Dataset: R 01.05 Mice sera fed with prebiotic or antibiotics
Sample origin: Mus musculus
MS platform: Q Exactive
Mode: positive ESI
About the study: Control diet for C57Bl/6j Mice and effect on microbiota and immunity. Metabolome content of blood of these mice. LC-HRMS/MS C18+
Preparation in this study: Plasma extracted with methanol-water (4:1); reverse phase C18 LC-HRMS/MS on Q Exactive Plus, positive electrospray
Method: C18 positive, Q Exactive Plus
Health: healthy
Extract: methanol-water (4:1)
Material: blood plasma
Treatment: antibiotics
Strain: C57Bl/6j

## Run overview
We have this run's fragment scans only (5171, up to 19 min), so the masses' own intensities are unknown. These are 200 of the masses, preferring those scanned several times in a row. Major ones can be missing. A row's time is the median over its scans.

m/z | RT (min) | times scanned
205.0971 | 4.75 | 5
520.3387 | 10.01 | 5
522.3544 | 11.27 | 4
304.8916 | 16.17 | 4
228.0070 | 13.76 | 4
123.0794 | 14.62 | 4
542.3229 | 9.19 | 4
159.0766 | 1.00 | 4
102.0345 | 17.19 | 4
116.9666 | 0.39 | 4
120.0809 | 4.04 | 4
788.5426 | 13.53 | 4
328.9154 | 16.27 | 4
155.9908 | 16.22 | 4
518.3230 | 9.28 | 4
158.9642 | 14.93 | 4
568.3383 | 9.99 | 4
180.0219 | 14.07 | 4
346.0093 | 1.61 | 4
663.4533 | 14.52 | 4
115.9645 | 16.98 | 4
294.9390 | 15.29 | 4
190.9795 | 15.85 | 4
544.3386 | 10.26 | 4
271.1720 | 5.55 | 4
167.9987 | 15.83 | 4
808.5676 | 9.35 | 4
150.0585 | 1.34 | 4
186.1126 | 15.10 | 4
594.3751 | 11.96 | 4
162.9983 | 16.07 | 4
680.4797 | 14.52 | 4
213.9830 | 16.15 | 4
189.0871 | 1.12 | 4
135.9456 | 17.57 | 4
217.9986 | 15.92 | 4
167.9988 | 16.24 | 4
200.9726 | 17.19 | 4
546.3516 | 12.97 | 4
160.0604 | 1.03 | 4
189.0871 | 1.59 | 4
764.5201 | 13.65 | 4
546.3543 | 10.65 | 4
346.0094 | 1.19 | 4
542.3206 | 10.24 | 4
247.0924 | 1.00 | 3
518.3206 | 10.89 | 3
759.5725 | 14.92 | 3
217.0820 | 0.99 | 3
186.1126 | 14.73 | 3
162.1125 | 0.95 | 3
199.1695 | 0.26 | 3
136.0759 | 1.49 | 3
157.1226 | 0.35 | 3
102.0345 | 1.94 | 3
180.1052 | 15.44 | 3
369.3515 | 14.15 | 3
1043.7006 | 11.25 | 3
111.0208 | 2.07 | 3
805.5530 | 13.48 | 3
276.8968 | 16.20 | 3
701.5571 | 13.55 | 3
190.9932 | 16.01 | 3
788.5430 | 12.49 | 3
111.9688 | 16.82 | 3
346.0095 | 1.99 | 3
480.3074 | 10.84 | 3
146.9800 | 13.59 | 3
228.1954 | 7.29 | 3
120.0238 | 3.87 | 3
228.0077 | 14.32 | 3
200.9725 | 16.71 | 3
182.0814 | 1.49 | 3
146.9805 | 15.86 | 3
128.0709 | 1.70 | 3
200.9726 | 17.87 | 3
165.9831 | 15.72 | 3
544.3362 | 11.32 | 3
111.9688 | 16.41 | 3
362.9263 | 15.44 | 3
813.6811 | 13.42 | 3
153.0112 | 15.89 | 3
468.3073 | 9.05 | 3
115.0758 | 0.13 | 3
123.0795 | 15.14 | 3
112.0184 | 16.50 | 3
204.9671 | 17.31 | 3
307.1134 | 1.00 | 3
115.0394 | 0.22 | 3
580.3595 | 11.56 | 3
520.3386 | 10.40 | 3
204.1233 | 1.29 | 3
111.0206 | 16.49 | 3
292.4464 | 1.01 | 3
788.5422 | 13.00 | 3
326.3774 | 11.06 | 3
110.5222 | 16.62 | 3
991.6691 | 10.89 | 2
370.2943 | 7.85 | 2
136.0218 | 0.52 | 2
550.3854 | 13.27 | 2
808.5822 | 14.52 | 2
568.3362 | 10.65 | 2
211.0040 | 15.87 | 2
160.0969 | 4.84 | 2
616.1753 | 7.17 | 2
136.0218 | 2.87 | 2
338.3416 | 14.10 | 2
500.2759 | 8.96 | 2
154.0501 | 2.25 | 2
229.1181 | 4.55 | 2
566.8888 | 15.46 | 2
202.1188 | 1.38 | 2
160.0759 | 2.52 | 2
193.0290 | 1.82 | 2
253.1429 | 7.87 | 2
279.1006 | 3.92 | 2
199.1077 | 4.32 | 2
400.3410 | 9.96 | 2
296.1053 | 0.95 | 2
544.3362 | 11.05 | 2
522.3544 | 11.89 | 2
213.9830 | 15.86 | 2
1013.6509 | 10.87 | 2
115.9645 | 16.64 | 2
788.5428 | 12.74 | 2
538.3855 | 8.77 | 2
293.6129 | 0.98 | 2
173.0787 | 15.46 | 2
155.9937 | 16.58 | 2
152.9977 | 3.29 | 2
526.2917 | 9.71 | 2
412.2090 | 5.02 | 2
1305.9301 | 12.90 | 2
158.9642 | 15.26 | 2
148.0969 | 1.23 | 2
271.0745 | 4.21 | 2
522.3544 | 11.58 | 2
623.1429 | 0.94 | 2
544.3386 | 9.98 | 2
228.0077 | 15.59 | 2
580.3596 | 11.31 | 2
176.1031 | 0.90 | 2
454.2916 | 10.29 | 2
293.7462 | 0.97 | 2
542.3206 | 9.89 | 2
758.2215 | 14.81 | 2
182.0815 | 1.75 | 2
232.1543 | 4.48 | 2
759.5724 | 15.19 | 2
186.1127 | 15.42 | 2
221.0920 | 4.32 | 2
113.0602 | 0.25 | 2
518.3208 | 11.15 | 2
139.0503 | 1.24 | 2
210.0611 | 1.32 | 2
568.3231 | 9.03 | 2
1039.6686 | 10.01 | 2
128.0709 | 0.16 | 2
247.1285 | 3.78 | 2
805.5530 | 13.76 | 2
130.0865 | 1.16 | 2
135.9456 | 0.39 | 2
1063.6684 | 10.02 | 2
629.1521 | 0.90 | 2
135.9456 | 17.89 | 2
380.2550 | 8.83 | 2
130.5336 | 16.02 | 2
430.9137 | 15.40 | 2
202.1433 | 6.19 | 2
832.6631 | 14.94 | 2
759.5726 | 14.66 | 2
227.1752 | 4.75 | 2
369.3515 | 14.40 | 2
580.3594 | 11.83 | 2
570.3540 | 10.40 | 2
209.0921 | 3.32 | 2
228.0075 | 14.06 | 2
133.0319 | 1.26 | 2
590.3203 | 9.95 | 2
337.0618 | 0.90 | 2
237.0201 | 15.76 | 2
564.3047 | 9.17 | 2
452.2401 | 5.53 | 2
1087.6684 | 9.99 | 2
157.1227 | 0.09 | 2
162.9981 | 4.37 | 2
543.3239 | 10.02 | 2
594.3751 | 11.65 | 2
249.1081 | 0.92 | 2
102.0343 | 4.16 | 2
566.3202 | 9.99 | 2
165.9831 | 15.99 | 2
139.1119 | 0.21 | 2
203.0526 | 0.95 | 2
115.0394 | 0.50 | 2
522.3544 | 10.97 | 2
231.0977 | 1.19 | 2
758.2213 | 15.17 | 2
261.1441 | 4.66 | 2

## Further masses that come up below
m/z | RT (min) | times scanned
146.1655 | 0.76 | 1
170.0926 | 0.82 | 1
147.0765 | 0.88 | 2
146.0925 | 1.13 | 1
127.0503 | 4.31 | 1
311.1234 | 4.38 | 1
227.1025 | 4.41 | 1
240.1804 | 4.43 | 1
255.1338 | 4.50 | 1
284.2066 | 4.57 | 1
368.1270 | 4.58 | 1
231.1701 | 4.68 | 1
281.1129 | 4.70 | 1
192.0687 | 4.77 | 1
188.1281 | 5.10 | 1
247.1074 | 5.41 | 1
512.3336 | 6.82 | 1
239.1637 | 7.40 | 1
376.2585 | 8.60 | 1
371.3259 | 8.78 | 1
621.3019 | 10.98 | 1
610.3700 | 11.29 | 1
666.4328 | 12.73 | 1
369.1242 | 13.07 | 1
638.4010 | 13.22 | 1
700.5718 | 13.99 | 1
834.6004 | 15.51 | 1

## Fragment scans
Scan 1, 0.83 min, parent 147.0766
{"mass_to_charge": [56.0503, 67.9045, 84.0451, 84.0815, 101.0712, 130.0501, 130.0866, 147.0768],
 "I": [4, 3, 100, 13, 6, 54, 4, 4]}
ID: C5H10N2O3, seen as [M+H]+. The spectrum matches Glutamine, N=C(O)CCC(N)C(=O)O (MSI level 2).
Peaks: 147.0768 C5H11N2O3+ (precursor); 130.0501 C5H8NO3+; 101.0712 C4H9N2O+; 84.0451 C4H6NO+; 56.0503 C3H6N+

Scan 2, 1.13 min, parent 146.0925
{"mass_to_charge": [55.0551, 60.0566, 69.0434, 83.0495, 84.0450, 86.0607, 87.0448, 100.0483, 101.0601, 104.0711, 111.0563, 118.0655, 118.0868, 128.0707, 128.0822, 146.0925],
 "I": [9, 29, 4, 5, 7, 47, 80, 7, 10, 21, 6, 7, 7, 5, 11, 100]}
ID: 4-guanidinobutanoic acid, C5H11N3O2, [M+H]+, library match (level 2). SMILES N=C(N)NCCCC(=O)O.
Peaks: 146.0925 C5H12N3O2+ (precursor); 128.0822 C5H10N3O+; 111.0563 C5H7N2O+; 104.0711 C4H10NO2+; 87.0448 C4H7O2+; 86.0607 C4H8NO+

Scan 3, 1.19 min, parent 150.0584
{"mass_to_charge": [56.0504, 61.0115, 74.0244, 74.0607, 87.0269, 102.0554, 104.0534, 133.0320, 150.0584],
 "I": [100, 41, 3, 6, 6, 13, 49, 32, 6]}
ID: Neutral formula C5H11NO2S ([M+H]+); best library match Methionine, SMILES CSCCC(N)C(=O)O.
Peaks: 150.0584 C5H12NO2S+ (precursor); 133.0320 C5H9O2S+; 104.0534 C4H10NS+; 102.0554 C4H8NO2+; 87.0269 C4H7S+; 74.0607 C3H8NO+; 74.0244 C2H4NO2+; 61.0115 C2H5S+; 56.0504 C3H6N+

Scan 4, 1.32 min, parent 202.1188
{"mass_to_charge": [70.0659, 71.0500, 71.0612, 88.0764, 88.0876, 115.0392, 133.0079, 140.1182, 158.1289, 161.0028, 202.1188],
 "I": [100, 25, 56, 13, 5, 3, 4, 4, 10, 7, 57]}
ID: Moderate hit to 2-Oxo-5-(3,3-dimethylguanidine-1-yl)pentanoic acid, CN(C)C(=N)NCCCC(=O)C(=O)O; C8H15N3O3 as [M+H]+. The formula is firmer than the structure.
Peaks: 202.1188 C8H16N3O3+ (precursor); 158.1289 C7H16N3O+; 140.1182 C7H14N3+; 115.0392 C5H7O3+; 88.0876 C3H10N3+; 71.0612 C3H7N2+; 70.0659 C4H8N+

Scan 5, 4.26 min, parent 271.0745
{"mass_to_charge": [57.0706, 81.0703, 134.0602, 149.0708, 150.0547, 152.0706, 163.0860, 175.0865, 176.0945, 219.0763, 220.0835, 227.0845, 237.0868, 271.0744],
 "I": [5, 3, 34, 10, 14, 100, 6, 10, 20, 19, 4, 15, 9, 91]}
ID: Tentatively Cc1ncc(CO)c(C2NC(C(=O)O)CS2)c1O (C11H14N2O4S, [M+H]+). Class: Carboxylic acids and derivatives.
Candidates for C11H14N2O4S [M+H]+, with the chance of each: Cc1ncc(CO)c(C2NC(C(=O)O)CS2)c1O, p=0.55; Cc1ncc(CO)c(C=NC(CS)C(=O)O)c1O (in silico), p=0.07; none of these, p=0.38
Peaks: 271.0744 C11H15N2O4S+ (precursor); 237.0868 C11H13N2O4+; 227.0845 C10H15N2O2S+; 219.0763 C11H11N2O3+; 176.0945 C10H12N2O+•; 175.0865 C10H11N2O+; 152.0706 C8H10NO2+; 150.0547 C8H8NO2+; 149.0708 C8H9N2O+; 134.0602 C8H8NO+; 57.0706 C4H9+

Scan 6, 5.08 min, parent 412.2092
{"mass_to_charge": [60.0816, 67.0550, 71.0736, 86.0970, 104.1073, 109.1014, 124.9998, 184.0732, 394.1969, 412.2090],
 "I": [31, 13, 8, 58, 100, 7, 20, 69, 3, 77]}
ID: Tentatively the lipid LPC 9:1;O (C17H34NO8P, [M+H]+).
Peaks: 412.2090 C17H35NO8P+ (precursor); 184.0732 C5H15NO4P+; 124.9998 C2H6O4P+; 109.1014 C8H13+; 104.1073 C5H14NO+; 86.0970 C5H12N+; 67.0550 C5H7+; 60.0816 C3H10N+

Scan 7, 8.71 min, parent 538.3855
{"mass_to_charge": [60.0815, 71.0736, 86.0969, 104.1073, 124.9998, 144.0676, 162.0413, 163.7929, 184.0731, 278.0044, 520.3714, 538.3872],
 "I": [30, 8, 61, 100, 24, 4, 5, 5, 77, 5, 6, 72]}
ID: Level 3: LPC 19:0 | C27H56NO7P | [M+H]+.
Peaks: 538.3872 C27H57NO7P+ (precursor); 184.0731 C5H15NO4P+; 124.9998 C2H6O4P+; 104.1073 C5H14NO+; 86.0969 C5H12N+; 60.0815 C3H10N+

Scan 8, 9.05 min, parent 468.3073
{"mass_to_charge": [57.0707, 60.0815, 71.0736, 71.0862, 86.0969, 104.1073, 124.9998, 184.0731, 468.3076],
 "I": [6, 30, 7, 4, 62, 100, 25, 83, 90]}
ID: [M+H]+ of LPC 14:0, C22H46NO7P (rule-based lipid annotation).
Peaks: 468.3076 C22H47NO7P+ (precursor); 184.0731 C5H15NO4P+; 124.9998 C2H6O4P+; 104.1073 C5H14NO+; 86.0969 C5H12N+; 60.0815 C3H10N+; 57.0707 C4H9+

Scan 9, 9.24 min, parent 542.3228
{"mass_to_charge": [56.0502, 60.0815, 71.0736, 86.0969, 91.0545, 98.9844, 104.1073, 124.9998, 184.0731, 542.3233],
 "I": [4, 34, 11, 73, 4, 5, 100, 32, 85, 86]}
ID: Fragments are those of a lysophosphatidylcholine. Mass fits LPC 20:5, C28H48NO7P, as [M+H]+. Double-bond position and branching are not determined.
Peaks: 542.3233 C28H49NO7P+ (precursor); 184.0731 C5H15NO4P+; 124.9998 C2H6O4P+; 104.1073 C5H14NO+; 98.9844 H4O4P+; 86.0969 C5H12N+; 60.0815 C3H10N+

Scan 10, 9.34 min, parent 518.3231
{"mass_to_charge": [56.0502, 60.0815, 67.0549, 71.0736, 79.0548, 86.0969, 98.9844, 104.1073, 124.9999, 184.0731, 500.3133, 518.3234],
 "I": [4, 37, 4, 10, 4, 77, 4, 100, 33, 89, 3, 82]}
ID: Fragments are those of a lysophosphatidylcholine. Mass fits LPC 18:3, C26H48NO7P, as [M+H]+.
Peaks: 518.3234 C26H49NO7P+ (precursor); 184.0731 C5H15NO4P+; 124.9999 C2H6O4P+; 104.1073 C5H14NO+; 86.0969 C5H12N+; 60.0815 C3H10N+

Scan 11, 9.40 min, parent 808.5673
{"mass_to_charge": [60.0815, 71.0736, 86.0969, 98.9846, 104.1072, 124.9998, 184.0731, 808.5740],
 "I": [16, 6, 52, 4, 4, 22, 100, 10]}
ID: Tentatively CCCCCCCCCCCCCCCC(=O)OCC(COP(=O)([O-])OCC[N+](C)(C)C)OC(=O)CCCCCCCC1OOC(CCCCCCCC)O1 or a related isomer (C42H82NO11P, [M+H]+). Class: Glycerophospholipids.
Candidates for C42H82NO11P [M+H]+, with the chance of each: CCCCCCCCCCCCCCCC(=O)OCC(COP(=O)([O-])OCC[N+](C)(C)C)OC(=O)CCCCCCCC1OOC(CCCCCCCC)O1, p=0.31; none of these, p=0.69
Peaks: 808.5740 C42H83NO11P+ (precursor); 184.0731 C5H15NO4P+; 124.9998 C2H6O4P+; 86.0969 C5H12N+; 60.0815 C3H10N+

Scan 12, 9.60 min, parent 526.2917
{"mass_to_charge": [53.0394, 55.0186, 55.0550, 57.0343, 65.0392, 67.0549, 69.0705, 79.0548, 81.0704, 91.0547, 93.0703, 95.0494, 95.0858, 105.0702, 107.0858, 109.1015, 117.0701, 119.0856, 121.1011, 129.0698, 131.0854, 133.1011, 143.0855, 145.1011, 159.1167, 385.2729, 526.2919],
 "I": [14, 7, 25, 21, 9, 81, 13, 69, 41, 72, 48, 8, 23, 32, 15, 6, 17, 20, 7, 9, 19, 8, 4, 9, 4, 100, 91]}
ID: [M+H]+ of LPE 22:6, C27H44NO7P (rule-based lipid annotation). The chain is known only by its carbons and double bonds.
Peaks: 526.2919 C27H45NO7P+ (precursor); 159.1167 C12H15+; 145.1011 C11H13+; 143.0855 C11H11+; 133.1011 C10H13+; 131.0854 C10H11+; 129.0698 C10H9+; 121.1011 C9H13+; 119.0856 C9H11+; 117.0701 C9H9+; 109.1015 C8H13+; 107.0858 C8H11+; 105.0702 C8H9+; 95.0858 C7H11+; 95.0494 C6H7O+; 93.0703 C7H9+; 91.0547 C7H7+; 81.0704 C6H9+; 79.0548 C6H7+; 69.0705 C5H9+; 67.0549 C5H7+; 65.0392 C5H5+; 57.0343 C3H5O+; 55.0550 C4H7+; 55.0186 C3H3O+; 53.0394 C4H5+

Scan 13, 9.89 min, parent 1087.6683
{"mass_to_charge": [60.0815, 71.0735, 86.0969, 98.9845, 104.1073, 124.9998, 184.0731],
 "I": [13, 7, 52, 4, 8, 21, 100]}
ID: Probably LPC 20:4, C28H50NO7P, as [2M+H]+. Another ion of the same compound would help confirm this.
Peaks: 184.0731 C5H15NO4P+; 124.9998 C2H6O4P+; 104.1073 C5H14NO+; 86.0969 C5H12N+; 60.0815 C3H10N+

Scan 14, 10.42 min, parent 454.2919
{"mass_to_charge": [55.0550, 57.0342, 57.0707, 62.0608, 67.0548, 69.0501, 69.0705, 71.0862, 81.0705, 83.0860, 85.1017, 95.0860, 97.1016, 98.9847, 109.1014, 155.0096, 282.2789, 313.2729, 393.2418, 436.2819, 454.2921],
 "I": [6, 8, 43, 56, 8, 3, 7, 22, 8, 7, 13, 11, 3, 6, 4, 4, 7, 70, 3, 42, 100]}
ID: [M+H]+ of LPE 16:0, C21H44NO7P (rule-based lipid annotation).
Peaks: 454.2921 C21H45NO7P+ (precursor); 436.2819 C21H43NO6P+; 393.2418 C19H38O6P+; 313.2729 C19H37O3+; 282.2789 C18H36NO+; 109.1014 C8H13+; 98.9847 H4O4P+; 95.0860 C7H11+; 85.1017 C6H13+; 83.0860 C6H11+; 81.0705 C6H9+; 71.0862 C5H11+; 69.0705 C5H9+; 67.0548 C5H7+; 62.0608 C2H8NO+; 57.0707 C4H9+; 57.0342 C3H5O+; 55.0550 C4H7+

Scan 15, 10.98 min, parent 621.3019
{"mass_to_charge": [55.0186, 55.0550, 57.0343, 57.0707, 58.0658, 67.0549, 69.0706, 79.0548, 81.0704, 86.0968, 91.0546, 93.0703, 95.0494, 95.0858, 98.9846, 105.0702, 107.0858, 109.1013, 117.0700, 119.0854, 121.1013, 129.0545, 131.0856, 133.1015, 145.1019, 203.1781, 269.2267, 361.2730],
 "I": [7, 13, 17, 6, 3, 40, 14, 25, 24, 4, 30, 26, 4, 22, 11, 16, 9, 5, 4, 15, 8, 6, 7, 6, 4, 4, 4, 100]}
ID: Tentatively the lipid LPI 20:4 (C29H49O12P, [M+H]+).
Peaks: 361.2730 C23H37O3+; 269.2267 C20H29+; 145.1019 C11H13+; 133.1015 C10H13+; 131.0856 C10H11+; 129.0545 C6H9O3+; 121.1013 C9H13+; 119.0854 C9H11+; 117.0700 C9H9+; 109.1013 C8H13+; 107.0858 C8H11+; 105.0702 C8H9+; 98.9846 H4O4P+; 95.0858 C7H11+; 93.0703 C7H9+; 91.0546 C7H7+; 81.0704 C6H9+; 79.0548 C6H7+; 69.0706 C5H9+; 67.0549 C5H7+; 57.0707 C4H9+; 57.0343 C3H5O+; 55.0550 C4H7+; 55.0186 C3H3O+

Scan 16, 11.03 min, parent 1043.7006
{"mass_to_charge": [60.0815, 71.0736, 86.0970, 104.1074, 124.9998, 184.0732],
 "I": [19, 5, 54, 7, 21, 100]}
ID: [2M+H]+ of LPC 18:1, C26H52NO7P. Another ion of the same compound would help confirm this.
Peaks: 184.0732 C5H15NO4P+; 124.9998 C2H6O4P+; 104.1074 C5H14NO+; 86.0970 C5H12N+; 60.0815 C3H10N+

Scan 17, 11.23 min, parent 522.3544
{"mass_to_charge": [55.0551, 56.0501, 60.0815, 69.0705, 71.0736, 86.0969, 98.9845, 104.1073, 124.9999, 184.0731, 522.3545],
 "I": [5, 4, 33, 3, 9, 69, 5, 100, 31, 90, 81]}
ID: This mass peaks at the same time as that of scan 16, and together they fit one molecule, C26H52NO7P, as [2M+H]+ there and [M+H]+ here. Fragments are those of a lysophosphatidylcholine. Mass fits LPC 18:1, C26H52NO7P, as [M+H]+.
Peaks: 522.3545 C26H53NO7P+ (precursor); 184.0731 C5H15NO4P+; 124.9999 C2H6O4P+; 104.1073 C5H14NO+; 98.9845 H4O4P+; 86.0969 C5H12N+; 60.0815 C3H10N+; 55.0551 C4H7+

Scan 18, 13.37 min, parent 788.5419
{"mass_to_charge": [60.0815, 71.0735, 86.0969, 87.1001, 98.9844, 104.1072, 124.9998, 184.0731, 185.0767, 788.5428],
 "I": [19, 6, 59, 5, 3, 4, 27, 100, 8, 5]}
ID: Probably PS 36:2, C42H78NO10P, as [M+H]+.
Peaks: 788.5428 C42H79NO10P+ (precursor); 184.0731 C5H15NO4P+; 124.9998 C2H6O4P+; 104.1072 C5H14NO+; 86.0969 C5H12N+; 60.0815 C3H10N+

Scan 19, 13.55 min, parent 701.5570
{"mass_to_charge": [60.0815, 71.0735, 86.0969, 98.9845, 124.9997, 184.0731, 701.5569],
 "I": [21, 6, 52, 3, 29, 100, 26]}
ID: [M+H]+ of SM 34:2;O2, C39H77N2O6P (rule-based lipid annotation). Only the total of carbons and double bonds is known.
Peaks: 701.5569 C39H78N2O6P+ (precursor); 184.0731 C5H15NO4P+; 124.9997 C2H6O4P+; 86.0969 C5H12N+; 60.0815 C3H10N+

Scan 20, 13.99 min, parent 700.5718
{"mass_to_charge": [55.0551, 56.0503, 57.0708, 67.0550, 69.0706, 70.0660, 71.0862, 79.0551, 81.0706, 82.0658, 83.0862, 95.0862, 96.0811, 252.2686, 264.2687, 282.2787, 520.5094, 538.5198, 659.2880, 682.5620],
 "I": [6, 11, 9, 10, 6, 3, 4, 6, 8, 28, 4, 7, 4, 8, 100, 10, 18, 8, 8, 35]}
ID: Level 3: HexCer 18:1;O2/16:0 | C40H77NO8 | [M+H]+.
Peaks: 682.5620 C40H76NO7+; 538.5198 C34H68NO3+; 520.5094 C34H66NO2+; 282.2787 C18H36NO+; 264.2687 C18H34N+; 252.2686 C17H34N+; 96.0811 C6H10N+; 95.0862 C7H11+; 83.0862 C6H11+; 82.0658 C5H8N+; 81.0706 C6H9+; 79.0551 C6H7+; 69.0706 C5H9+; 67.0550 C5H7+; 57.0708 C4H9+; 56.0503 C3H6N+; 55.0551 C4H7+

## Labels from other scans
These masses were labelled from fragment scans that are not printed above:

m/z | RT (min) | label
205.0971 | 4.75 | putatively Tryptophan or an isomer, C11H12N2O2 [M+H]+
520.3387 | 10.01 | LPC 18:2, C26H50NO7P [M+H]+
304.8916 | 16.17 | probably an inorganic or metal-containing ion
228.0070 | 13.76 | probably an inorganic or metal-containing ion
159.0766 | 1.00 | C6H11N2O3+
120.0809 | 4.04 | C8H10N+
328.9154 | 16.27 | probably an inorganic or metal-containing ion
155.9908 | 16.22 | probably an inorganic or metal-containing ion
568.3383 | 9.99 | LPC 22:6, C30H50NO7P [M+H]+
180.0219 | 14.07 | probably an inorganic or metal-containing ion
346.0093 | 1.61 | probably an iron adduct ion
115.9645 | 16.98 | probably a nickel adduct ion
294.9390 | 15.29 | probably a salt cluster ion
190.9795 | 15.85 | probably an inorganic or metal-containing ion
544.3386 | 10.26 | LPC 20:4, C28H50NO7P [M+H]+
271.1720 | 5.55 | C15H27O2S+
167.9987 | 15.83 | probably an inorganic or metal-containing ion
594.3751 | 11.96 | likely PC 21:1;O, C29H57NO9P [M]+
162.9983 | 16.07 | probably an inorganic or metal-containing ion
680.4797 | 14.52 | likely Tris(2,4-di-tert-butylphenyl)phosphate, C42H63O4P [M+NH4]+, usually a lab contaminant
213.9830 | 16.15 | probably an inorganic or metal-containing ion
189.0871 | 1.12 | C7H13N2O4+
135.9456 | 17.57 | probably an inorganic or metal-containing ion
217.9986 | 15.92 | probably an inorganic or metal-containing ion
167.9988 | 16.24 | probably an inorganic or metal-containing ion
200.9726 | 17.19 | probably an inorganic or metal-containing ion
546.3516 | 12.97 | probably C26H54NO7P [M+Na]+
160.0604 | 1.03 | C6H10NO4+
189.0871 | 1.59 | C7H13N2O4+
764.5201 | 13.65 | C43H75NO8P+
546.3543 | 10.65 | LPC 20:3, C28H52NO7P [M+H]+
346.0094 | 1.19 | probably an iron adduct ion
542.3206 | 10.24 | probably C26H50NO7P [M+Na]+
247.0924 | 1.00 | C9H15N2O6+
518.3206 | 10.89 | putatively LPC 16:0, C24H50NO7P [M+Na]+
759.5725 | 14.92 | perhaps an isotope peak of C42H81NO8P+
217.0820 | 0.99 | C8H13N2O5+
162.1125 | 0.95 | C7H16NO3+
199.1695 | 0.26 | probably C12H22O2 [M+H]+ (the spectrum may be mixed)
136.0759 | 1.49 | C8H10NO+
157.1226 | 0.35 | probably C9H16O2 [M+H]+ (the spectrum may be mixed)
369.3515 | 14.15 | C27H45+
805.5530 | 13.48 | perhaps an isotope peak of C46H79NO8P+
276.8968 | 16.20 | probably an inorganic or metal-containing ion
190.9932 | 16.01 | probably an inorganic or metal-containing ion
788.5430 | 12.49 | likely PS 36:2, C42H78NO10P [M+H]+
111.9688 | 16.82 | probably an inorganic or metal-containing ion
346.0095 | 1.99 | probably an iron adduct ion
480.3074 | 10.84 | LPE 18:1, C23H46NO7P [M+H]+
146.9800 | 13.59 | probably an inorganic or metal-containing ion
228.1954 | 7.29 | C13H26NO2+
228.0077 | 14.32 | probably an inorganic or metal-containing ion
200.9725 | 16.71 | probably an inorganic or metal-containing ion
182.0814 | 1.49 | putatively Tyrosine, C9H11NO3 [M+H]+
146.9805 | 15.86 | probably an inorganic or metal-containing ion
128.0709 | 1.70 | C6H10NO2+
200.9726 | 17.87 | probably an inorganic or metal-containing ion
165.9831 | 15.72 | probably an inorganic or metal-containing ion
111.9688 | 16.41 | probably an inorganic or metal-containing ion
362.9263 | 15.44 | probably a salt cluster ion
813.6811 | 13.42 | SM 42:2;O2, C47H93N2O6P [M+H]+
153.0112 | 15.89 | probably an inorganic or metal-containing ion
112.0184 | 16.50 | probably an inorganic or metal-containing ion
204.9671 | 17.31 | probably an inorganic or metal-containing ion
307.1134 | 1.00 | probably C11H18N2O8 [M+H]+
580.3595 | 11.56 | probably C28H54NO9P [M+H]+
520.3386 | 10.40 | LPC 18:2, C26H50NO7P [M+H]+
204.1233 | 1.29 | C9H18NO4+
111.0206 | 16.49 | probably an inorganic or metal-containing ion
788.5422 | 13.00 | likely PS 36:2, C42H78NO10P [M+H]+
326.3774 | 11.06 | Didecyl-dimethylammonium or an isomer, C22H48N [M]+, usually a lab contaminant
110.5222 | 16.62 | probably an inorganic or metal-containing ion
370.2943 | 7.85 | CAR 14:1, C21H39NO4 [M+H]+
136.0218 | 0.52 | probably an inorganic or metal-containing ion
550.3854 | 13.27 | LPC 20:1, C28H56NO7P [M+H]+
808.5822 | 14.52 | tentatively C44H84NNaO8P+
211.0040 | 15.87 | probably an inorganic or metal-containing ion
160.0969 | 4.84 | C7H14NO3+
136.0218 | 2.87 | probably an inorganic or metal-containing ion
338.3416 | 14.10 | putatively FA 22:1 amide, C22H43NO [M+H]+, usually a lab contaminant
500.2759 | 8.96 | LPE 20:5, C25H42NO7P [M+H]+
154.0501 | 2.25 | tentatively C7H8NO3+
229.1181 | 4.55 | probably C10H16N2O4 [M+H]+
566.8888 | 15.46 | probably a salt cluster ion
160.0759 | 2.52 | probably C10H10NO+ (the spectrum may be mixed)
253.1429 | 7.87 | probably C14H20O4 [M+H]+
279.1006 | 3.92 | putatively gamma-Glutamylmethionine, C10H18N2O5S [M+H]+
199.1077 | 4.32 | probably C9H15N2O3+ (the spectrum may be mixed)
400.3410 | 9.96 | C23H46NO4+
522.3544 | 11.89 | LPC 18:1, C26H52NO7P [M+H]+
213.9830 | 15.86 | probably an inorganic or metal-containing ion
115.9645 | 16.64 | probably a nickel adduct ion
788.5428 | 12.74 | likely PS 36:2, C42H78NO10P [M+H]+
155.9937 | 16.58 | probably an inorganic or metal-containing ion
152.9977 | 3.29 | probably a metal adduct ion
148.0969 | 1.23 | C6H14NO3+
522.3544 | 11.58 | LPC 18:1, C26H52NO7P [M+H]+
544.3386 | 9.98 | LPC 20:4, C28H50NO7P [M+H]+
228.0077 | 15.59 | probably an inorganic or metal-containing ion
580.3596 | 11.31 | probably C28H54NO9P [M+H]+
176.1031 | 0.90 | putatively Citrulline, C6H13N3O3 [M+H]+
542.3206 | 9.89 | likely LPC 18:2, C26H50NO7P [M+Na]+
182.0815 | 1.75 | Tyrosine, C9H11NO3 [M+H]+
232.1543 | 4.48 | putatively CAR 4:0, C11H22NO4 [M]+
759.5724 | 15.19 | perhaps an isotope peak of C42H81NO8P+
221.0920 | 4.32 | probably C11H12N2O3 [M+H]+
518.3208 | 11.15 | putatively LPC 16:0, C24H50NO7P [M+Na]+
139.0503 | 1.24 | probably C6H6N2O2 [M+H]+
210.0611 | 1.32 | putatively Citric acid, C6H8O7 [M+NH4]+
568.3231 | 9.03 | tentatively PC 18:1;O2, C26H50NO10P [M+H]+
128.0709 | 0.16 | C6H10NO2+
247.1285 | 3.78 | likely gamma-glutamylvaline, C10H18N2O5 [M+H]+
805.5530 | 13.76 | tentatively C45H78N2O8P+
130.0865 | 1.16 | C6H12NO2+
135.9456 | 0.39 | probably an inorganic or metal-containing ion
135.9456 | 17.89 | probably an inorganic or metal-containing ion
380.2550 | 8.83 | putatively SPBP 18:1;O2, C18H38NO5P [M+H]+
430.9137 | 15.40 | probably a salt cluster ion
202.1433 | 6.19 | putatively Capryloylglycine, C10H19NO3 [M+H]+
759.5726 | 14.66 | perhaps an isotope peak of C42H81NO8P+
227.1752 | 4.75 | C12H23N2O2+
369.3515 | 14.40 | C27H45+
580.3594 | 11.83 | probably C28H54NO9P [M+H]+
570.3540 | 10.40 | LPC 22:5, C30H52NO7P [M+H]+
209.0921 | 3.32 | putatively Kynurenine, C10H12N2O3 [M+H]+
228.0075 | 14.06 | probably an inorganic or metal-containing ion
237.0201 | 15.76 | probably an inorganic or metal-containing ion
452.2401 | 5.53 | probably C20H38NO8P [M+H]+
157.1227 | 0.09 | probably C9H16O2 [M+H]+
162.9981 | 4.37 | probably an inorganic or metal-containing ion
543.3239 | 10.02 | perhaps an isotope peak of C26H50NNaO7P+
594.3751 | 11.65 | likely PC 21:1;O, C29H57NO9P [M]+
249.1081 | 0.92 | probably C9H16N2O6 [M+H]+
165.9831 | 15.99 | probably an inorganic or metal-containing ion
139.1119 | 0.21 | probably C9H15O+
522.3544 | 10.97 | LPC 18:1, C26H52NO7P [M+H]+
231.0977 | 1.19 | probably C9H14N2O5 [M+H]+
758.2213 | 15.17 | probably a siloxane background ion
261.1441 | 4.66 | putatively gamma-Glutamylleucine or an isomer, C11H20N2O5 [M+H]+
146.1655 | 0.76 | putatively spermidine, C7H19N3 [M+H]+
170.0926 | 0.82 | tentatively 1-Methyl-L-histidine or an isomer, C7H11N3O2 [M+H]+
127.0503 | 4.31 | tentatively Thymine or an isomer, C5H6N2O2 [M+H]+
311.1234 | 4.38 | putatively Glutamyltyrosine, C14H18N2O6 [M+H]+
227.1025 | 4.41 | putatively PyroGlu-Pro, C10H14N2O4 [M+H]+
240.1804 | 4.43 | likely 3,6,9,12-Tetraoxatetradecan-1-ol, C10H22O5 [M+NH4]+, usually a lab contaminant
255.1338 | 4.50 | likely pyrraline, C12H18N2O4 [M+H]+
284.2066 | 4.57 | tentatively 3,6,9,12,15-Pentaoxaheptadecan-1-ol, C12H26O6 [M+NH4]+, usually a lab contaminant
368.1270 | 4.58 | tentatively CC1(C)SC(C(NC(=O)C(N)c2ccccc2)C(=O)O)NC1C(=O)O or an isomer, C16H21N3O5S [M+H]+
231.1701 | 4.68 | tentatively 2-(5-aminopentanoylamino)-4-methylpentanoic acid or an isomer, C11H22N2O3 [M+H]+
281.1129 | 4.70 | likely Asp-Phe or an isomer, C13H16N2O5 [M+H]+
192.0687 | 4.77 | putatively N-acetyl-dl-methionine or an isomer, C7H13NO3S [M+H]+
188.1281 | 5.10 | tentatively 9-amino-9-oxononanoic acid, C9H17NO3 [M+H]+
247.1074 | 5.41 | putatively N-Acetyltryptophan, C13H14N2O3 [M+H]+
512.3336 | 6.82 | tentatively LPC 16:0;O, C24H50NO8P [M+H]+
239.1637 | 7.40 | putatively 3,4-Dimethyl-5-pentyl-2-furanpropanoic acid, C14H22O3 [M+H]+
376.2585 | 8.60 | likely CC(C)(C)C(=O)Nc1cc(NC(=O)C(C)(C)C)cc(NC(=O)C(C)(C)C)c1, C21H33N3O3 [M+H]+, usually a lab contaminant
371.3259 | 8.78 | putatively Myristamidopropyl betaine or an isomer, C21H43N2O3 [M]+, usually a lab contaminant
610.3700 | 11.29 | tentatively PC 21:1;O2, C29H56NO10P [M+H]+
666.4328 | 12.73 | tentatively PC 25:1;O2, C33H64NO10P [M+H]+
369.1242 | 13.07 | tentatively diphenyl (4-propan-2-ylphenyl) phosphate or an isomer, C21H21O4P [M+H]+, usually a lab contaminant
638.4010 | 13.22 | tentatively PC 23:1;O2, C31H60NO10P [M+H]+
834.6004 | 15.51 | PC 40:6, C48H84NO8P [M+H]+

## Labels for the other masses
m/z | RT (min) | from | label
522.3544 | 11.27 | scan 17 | LPC 18:1, C26H52NO7P [M+H]+
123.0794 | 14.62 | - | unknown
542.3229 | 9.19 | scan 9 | LPC 20:5, C28H48NO7P [M+H]+
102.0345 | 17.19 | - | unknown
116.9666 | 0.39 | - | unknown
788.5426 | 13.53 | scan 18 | likely PS 36:2, C42H78NO10P [M+H]+
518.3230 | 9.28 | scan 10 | LPC 18:3, C26H48NO7P [M+H]+
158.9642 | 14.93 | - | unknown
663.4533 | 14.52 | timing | probably [M+H]+ of the molecule that gives 680.4797 (likely Tris(2,4-di-tert-butylphenyl)phosphate), usually a lab contaminant
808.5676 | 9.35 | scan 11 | tentatively CCCCCCCCCCCCCCCC(=O)OCC(COP(=O)([O-])OCC[N+](C)(C)C)OC(=O)CCCCCCCC1OOC(CCCCCCCC)O1 or an isomer, C42H82NO11P [M+H]+
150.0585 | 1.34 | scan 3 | putatively Methionine, C5H11NO2S [M+H]+
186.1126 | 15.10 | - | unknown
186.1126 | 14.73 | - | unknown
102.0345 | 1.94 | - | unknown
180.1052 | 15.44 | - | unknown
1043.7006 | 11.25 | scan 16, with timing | probably [2M+H]+ of the molecule that gives 522.3544 (LPC 18:1)
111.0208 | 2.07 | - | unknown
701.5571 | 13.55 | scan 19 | SM 34:2;O2, C39H77N2O6P [M+H]+
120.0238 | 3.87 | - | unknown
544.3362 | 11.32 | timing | probably [M+Na]+ of the molecule that gives 522.3544 (LPC 18:1)
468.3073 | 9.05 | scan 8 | LPC 14:0, C22H46NO7P [M+H]+
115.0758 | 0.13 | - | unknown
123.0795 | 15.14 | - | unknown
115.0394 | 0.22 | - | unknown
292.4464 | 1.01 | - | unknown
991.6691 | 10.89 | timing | probably [2M+H]+ of the molecule that gives 518.3206 (putatively LPC 16:0)
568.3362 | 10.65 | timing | probably [M+Na]+ of the molecule that gives 546.3543 (LPC 20:3)
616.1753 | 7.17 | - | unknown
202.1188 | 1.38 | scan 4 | tentatively 2-Oxo-5-(3,3-dimethylguanidine-1-yl)pentanoic acid or an isomer, C8H15N3O3 [M+H]+
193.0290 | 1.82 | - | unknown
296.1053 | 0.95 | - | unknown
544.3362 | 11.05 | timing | probably [M+Na]+ of the molecule that gives 522.3544 (LPC 18:1)
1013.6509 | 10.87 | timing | probably [2M+Na]+ of the molecule that gives 518.3206 (putatively LPC 16:0)
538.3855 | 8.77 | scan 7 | LPC 19:0, C27H56NO7P [M+H]+
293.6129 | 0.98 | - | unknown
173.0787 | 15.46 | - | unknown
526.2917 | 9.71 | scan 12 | LPE 22:6, C27H44NO7P [M+H]+
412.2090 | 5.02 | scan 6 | tentatively LPC 9:1;O, C17H34NO8P [M+H]+
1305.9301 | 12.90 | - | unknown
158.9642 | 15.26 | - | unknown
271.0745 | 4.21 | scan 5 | tentatively Cc1ncc(CO)c(C2NC(C(=O)O)CS2)c1O, C11H14N2O4S [M+H]+
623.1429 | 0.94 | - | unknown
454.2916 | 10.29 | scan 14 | LPE 16:0, C21H44NO7P [M+H]+
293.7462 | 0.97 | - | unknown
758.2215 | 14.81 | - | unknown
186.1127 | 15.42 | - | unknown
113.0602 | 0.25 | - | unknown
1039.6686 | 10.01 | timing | probably [2M+H]+ of the molecule that gives 520.3387 (LPC 18:2)
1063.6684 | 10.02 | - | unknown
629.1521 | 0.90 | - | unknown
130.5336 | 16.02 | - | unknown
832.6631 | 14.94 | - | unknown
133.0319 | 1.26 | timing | probably [M+H-NH3]+ of the molecule that gives 150.0585 (putatively Methionine)
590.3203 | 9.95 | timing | probably [M+Na]+ of the molecule that gives 568.3383 (LPC 22:6)
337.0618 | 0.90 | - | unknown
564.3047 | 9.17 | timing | probably [M+Na]+ of the molecule that gives 542.3229 (LPC 20:5)
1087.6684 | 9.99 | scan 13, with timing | probably [2M+H]+ of the molecule that gives 544.3386 (LPC 20:4)
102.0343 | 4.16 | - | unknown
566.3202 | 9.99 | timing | probably [M+Na]+ of the molecule that gives 544.3386 (LPC 20:4)
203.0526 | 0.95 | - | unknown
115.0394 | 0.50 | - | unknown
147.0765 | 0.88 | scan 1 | putatively Glutamine, C5H10N2O3 [M+H]+
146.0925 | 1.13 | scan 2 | putatively 4-guanidinobutanoic acid, C5H11N3O2 [M+H]+
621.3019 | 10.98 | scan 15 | tentatively LPI 20:4, C29H49O12P [M+H]+
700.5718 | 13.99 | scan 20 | HexCer 18:1;O2/16:0, C40H77NO8 [M+H]+

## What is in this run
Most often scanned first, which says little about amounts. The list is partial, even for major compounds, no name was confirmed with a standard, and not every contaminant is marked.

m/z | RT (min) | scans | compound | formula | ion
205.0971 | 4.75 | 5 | putatively Tryptophan or an isomer | C11H12N2O2 | [M+H]+
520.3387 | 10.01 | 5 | LPC 18:2 | C26H50NO7P | [M+H]+
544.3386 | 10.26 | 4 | LPC 20:4 | C28H50NO7P | [M+H]+
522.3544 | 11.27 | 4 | LPC 18:1 | C26H52NO7P | [M+H]+
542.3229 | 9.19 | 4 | LPC 20:5 | C28H48NO7P | [M+H]+
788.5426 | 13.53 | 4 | likely PS 36:2 | C42H78NO10P | [M+H]+
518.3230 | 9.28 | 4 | LPC 18:3 | C26H48NO7P | [M+H]+
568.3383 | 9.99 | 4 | LPC 22:6 | C30H50NO7P | [M+H]+
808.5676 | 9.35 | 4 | tentatively CCCCCCCCCCCCCCCC(=O)OCC(COP(=O)([O-])OCC[N+](C)(C)C)OC(=O)CCCCCCCC1OOC(CCCCCCCC)O1 or an isomer | C42H82NO11P | [M+H]+
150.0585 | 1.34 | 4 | putatively Methionine | C5H11NO2S | [M+H]+
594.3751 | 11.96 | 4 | likely PC 21:1;O | C29H57NO9P | [M]+
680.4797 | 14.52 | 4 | likely Tris(2,4-di-tert-butylphenyl)phosphate, usually a lab contaminant | C42H63O4P | [M+NH4]+
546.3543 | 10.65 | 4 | LPC 20:3 | C28H52NO7P | [M+H]+
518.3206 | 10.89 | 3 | putatively LPC 16:0 | C24H50NO7P | [M+Na]+
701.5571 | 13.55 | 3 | SM 34:2;O2 | C39H77N2O6P | [M+H]+
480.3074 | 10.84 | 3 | LPE 18:1 | C23H46NO7P | [M+H]+
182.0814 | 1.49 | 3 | putatively Tyrosine | C9H11NO3 | [M+H]+
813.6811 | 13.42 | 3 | SM 42:2;O2 | C47H93N2O6P | [M+H]+
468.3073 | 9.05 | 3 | LPC 14:0 | C22H46NO7P | [M+H]+
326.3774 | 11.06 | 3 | Didecyl-dimethylammonium or an isomer, usually a lab contaminant | C22H48N | [M]+
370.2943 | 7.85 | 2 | CAR 14:1 | C21H39NO4 | [M+H]+
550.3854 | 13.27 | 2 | LPC 20:1 | C28H56NO7P | [M+H]+
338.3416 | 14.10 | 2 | putatively FA 22:1 amide, usually a lab contaminant | C22H43NO | [M+H]+
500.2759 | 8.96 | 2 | LPE 20:5 | C25H42NO7P | [M+H]+
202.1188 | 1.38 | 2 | tentatively 2-Oxo-5-(3,3-dimethylguanidine-1-yl)pentanoic acid or an isomer | C8H15N3O3 | [M+H]+
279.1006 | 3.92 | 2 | putatively gamma-Glutamylmethionine | C10H18N2O5S | [M+H]+
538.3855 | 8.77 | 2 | LPC 19:0 | C27H56NO7P | [M+H]+
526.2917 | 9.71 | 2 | LPE 22:6 | C27H44NO7P | [M+H]+
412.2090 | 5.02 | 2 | tentatively LPC 9:1;O | C17H34NO8P | [M+H]+
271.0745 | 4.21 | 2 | tentatively Cc1ncc(CO)c(C2NC(C(=O)O)CS2)c1O | C11H14N2O4S | [M+H]+
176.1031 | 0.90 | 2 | putatively Citrulline | C6H13N3O3 | [M+H]+
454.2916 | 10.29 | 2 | LPE 16:0 | C21H44NO7P | [M+H]+
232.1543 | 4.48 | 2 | putatively CAR 4:0 | C11H22NO4 | [M]+
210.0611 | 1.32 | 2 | putatively Citric acid | C6H8O7 | [M+NH4]+
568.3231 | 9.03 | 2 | tentatively PC 18:1;O2 | C26H50NO10P | [M+H]+
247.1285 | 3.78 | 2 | likely gamma-glutamylvaline | C10H18N2O5 | [M+H]+
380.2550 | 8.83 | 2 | putatively SPBP 18:1;O2 | C18H38NO5P | [M+H]+
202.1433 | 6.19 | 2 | putatively Capryloylglycine | C10H19NO3 | [M+H]+
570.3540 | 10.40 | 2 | LPC 22:5 | C30H52NO7P | [M+H]+
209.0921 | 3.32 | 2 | putatively Kynurenine | C10H12N2O3 | [M+H]+
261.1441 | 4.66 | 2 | putatively gamma-Glutamylleucine or an isomer | C11H20N2O5 | [M+H]+
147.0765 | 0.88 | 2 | putatively Glutamine | C5H10N2O3 | [M+H]+
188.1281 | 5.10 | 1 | tentatively 9-amino-9-oxononanoic acid | C9H17NO3 | [M+H]+
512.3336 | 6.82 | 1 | tentatively LPC 16:0;O | C24H50NO8P | [M+H]+
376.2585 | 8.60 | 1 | likely CC(C)(C)C(=O)Nc1cc(NC(=O)C(C)(C)C)cc(NC(=O)C(C)(C)C)c1, usually a lab contaminant | C21H33N3O3 | [M+H]+
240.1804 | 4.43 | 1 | likely 3,6,9,12-Tetraoxatetradecan-1-ol, usually a lab contaminant | C10H22O5 | [M+NH4]+
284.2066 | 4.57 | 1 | tentatively 3,6,9,12,15-Pentaoxaheptadecan-1-ol, usually a lab contaminant | C12H26O6 | [M+NH4]+
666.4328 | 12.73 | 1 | tentatively PC 25:1;O2 | C33H64NO10P | [M+H]+
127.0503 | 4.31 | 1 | tentatively Thymine or an isomer | C5H6N2O2 | [M+H]+
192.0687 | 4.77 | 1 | putatively N-acetyl-dl-methionine or an isomer | C7H13NO3S | [M+H]+
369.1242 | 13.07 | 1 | tentatively diphenyl (4-propan-2-ylphenyl) phosphate or an isomer, usually a lab contaminant | C21H21O4P | [M+H]+
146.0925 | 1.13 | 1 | putatively 4-guanidinobutanoic acid | C5H11N3O2 | [M+H]+
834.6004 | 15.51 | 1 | PC 40:6 | C48H84NO8P | [M+H]+
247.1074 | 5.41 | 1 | putatively N-Acetyltryptophan | C13H14N2O3 | [M+H]+
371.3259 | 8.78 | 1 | putatively Myristamidopropyl betaine or an isomer, usually a lab contaminant | C21H43N2O3 | [M]+
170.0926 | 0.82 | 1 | tentatively 1-Methyl-L-histidine or an isomer | C7H11N3O2 | [M+H]+
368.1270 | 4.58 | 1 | tentatively CC1(C)SC(C(NC(=O)C(N)c2ccccc2)C(=O)O)NC1C(=O)O or an isomer | C16H21N3O5S | [M+H]+
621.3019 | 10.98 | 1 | tentatively LPI 20:4 | C29H49O12P | [M+H]+
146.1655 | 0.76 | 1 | putatively spermidine | C7H19N3 | [M+H]+
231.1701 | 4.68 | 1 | tentatively 2-(5-aminopentanoylamino)-4-methylpentanoic acid or an isomer | C11H22N2O3 | [M+H]+
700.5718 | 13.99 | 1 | HexCer 18:1;O2/16:0 | C40H77NO8 | [M+H]+
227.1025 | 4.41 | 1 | putatively PyroGlu-Pro | C10H14N2O4 | [M+H]+
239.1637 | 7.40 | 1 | putatively 3,4-Dimethyl-5-pentyl-2-furanpropanoic acid | C14H22O3 | [M+H]+
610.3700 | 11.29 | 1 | tentatively PC 21:1;O2 | C29H56NO10P | [M+H]+
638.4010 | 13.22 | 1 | tentatively PC 23:1;O2 | C31H60NO10P | [M+H]+
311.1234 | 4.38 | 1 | putatively Glutamyltyrosine | C14H18N2O6 | [M+H]+
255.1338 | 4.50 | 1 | likely pyrraline | C12H18N2O4 | [M+H]+
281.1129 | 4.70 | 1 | likely Asp-Phe or an isomer | C13H16N2O5 | [M+H]+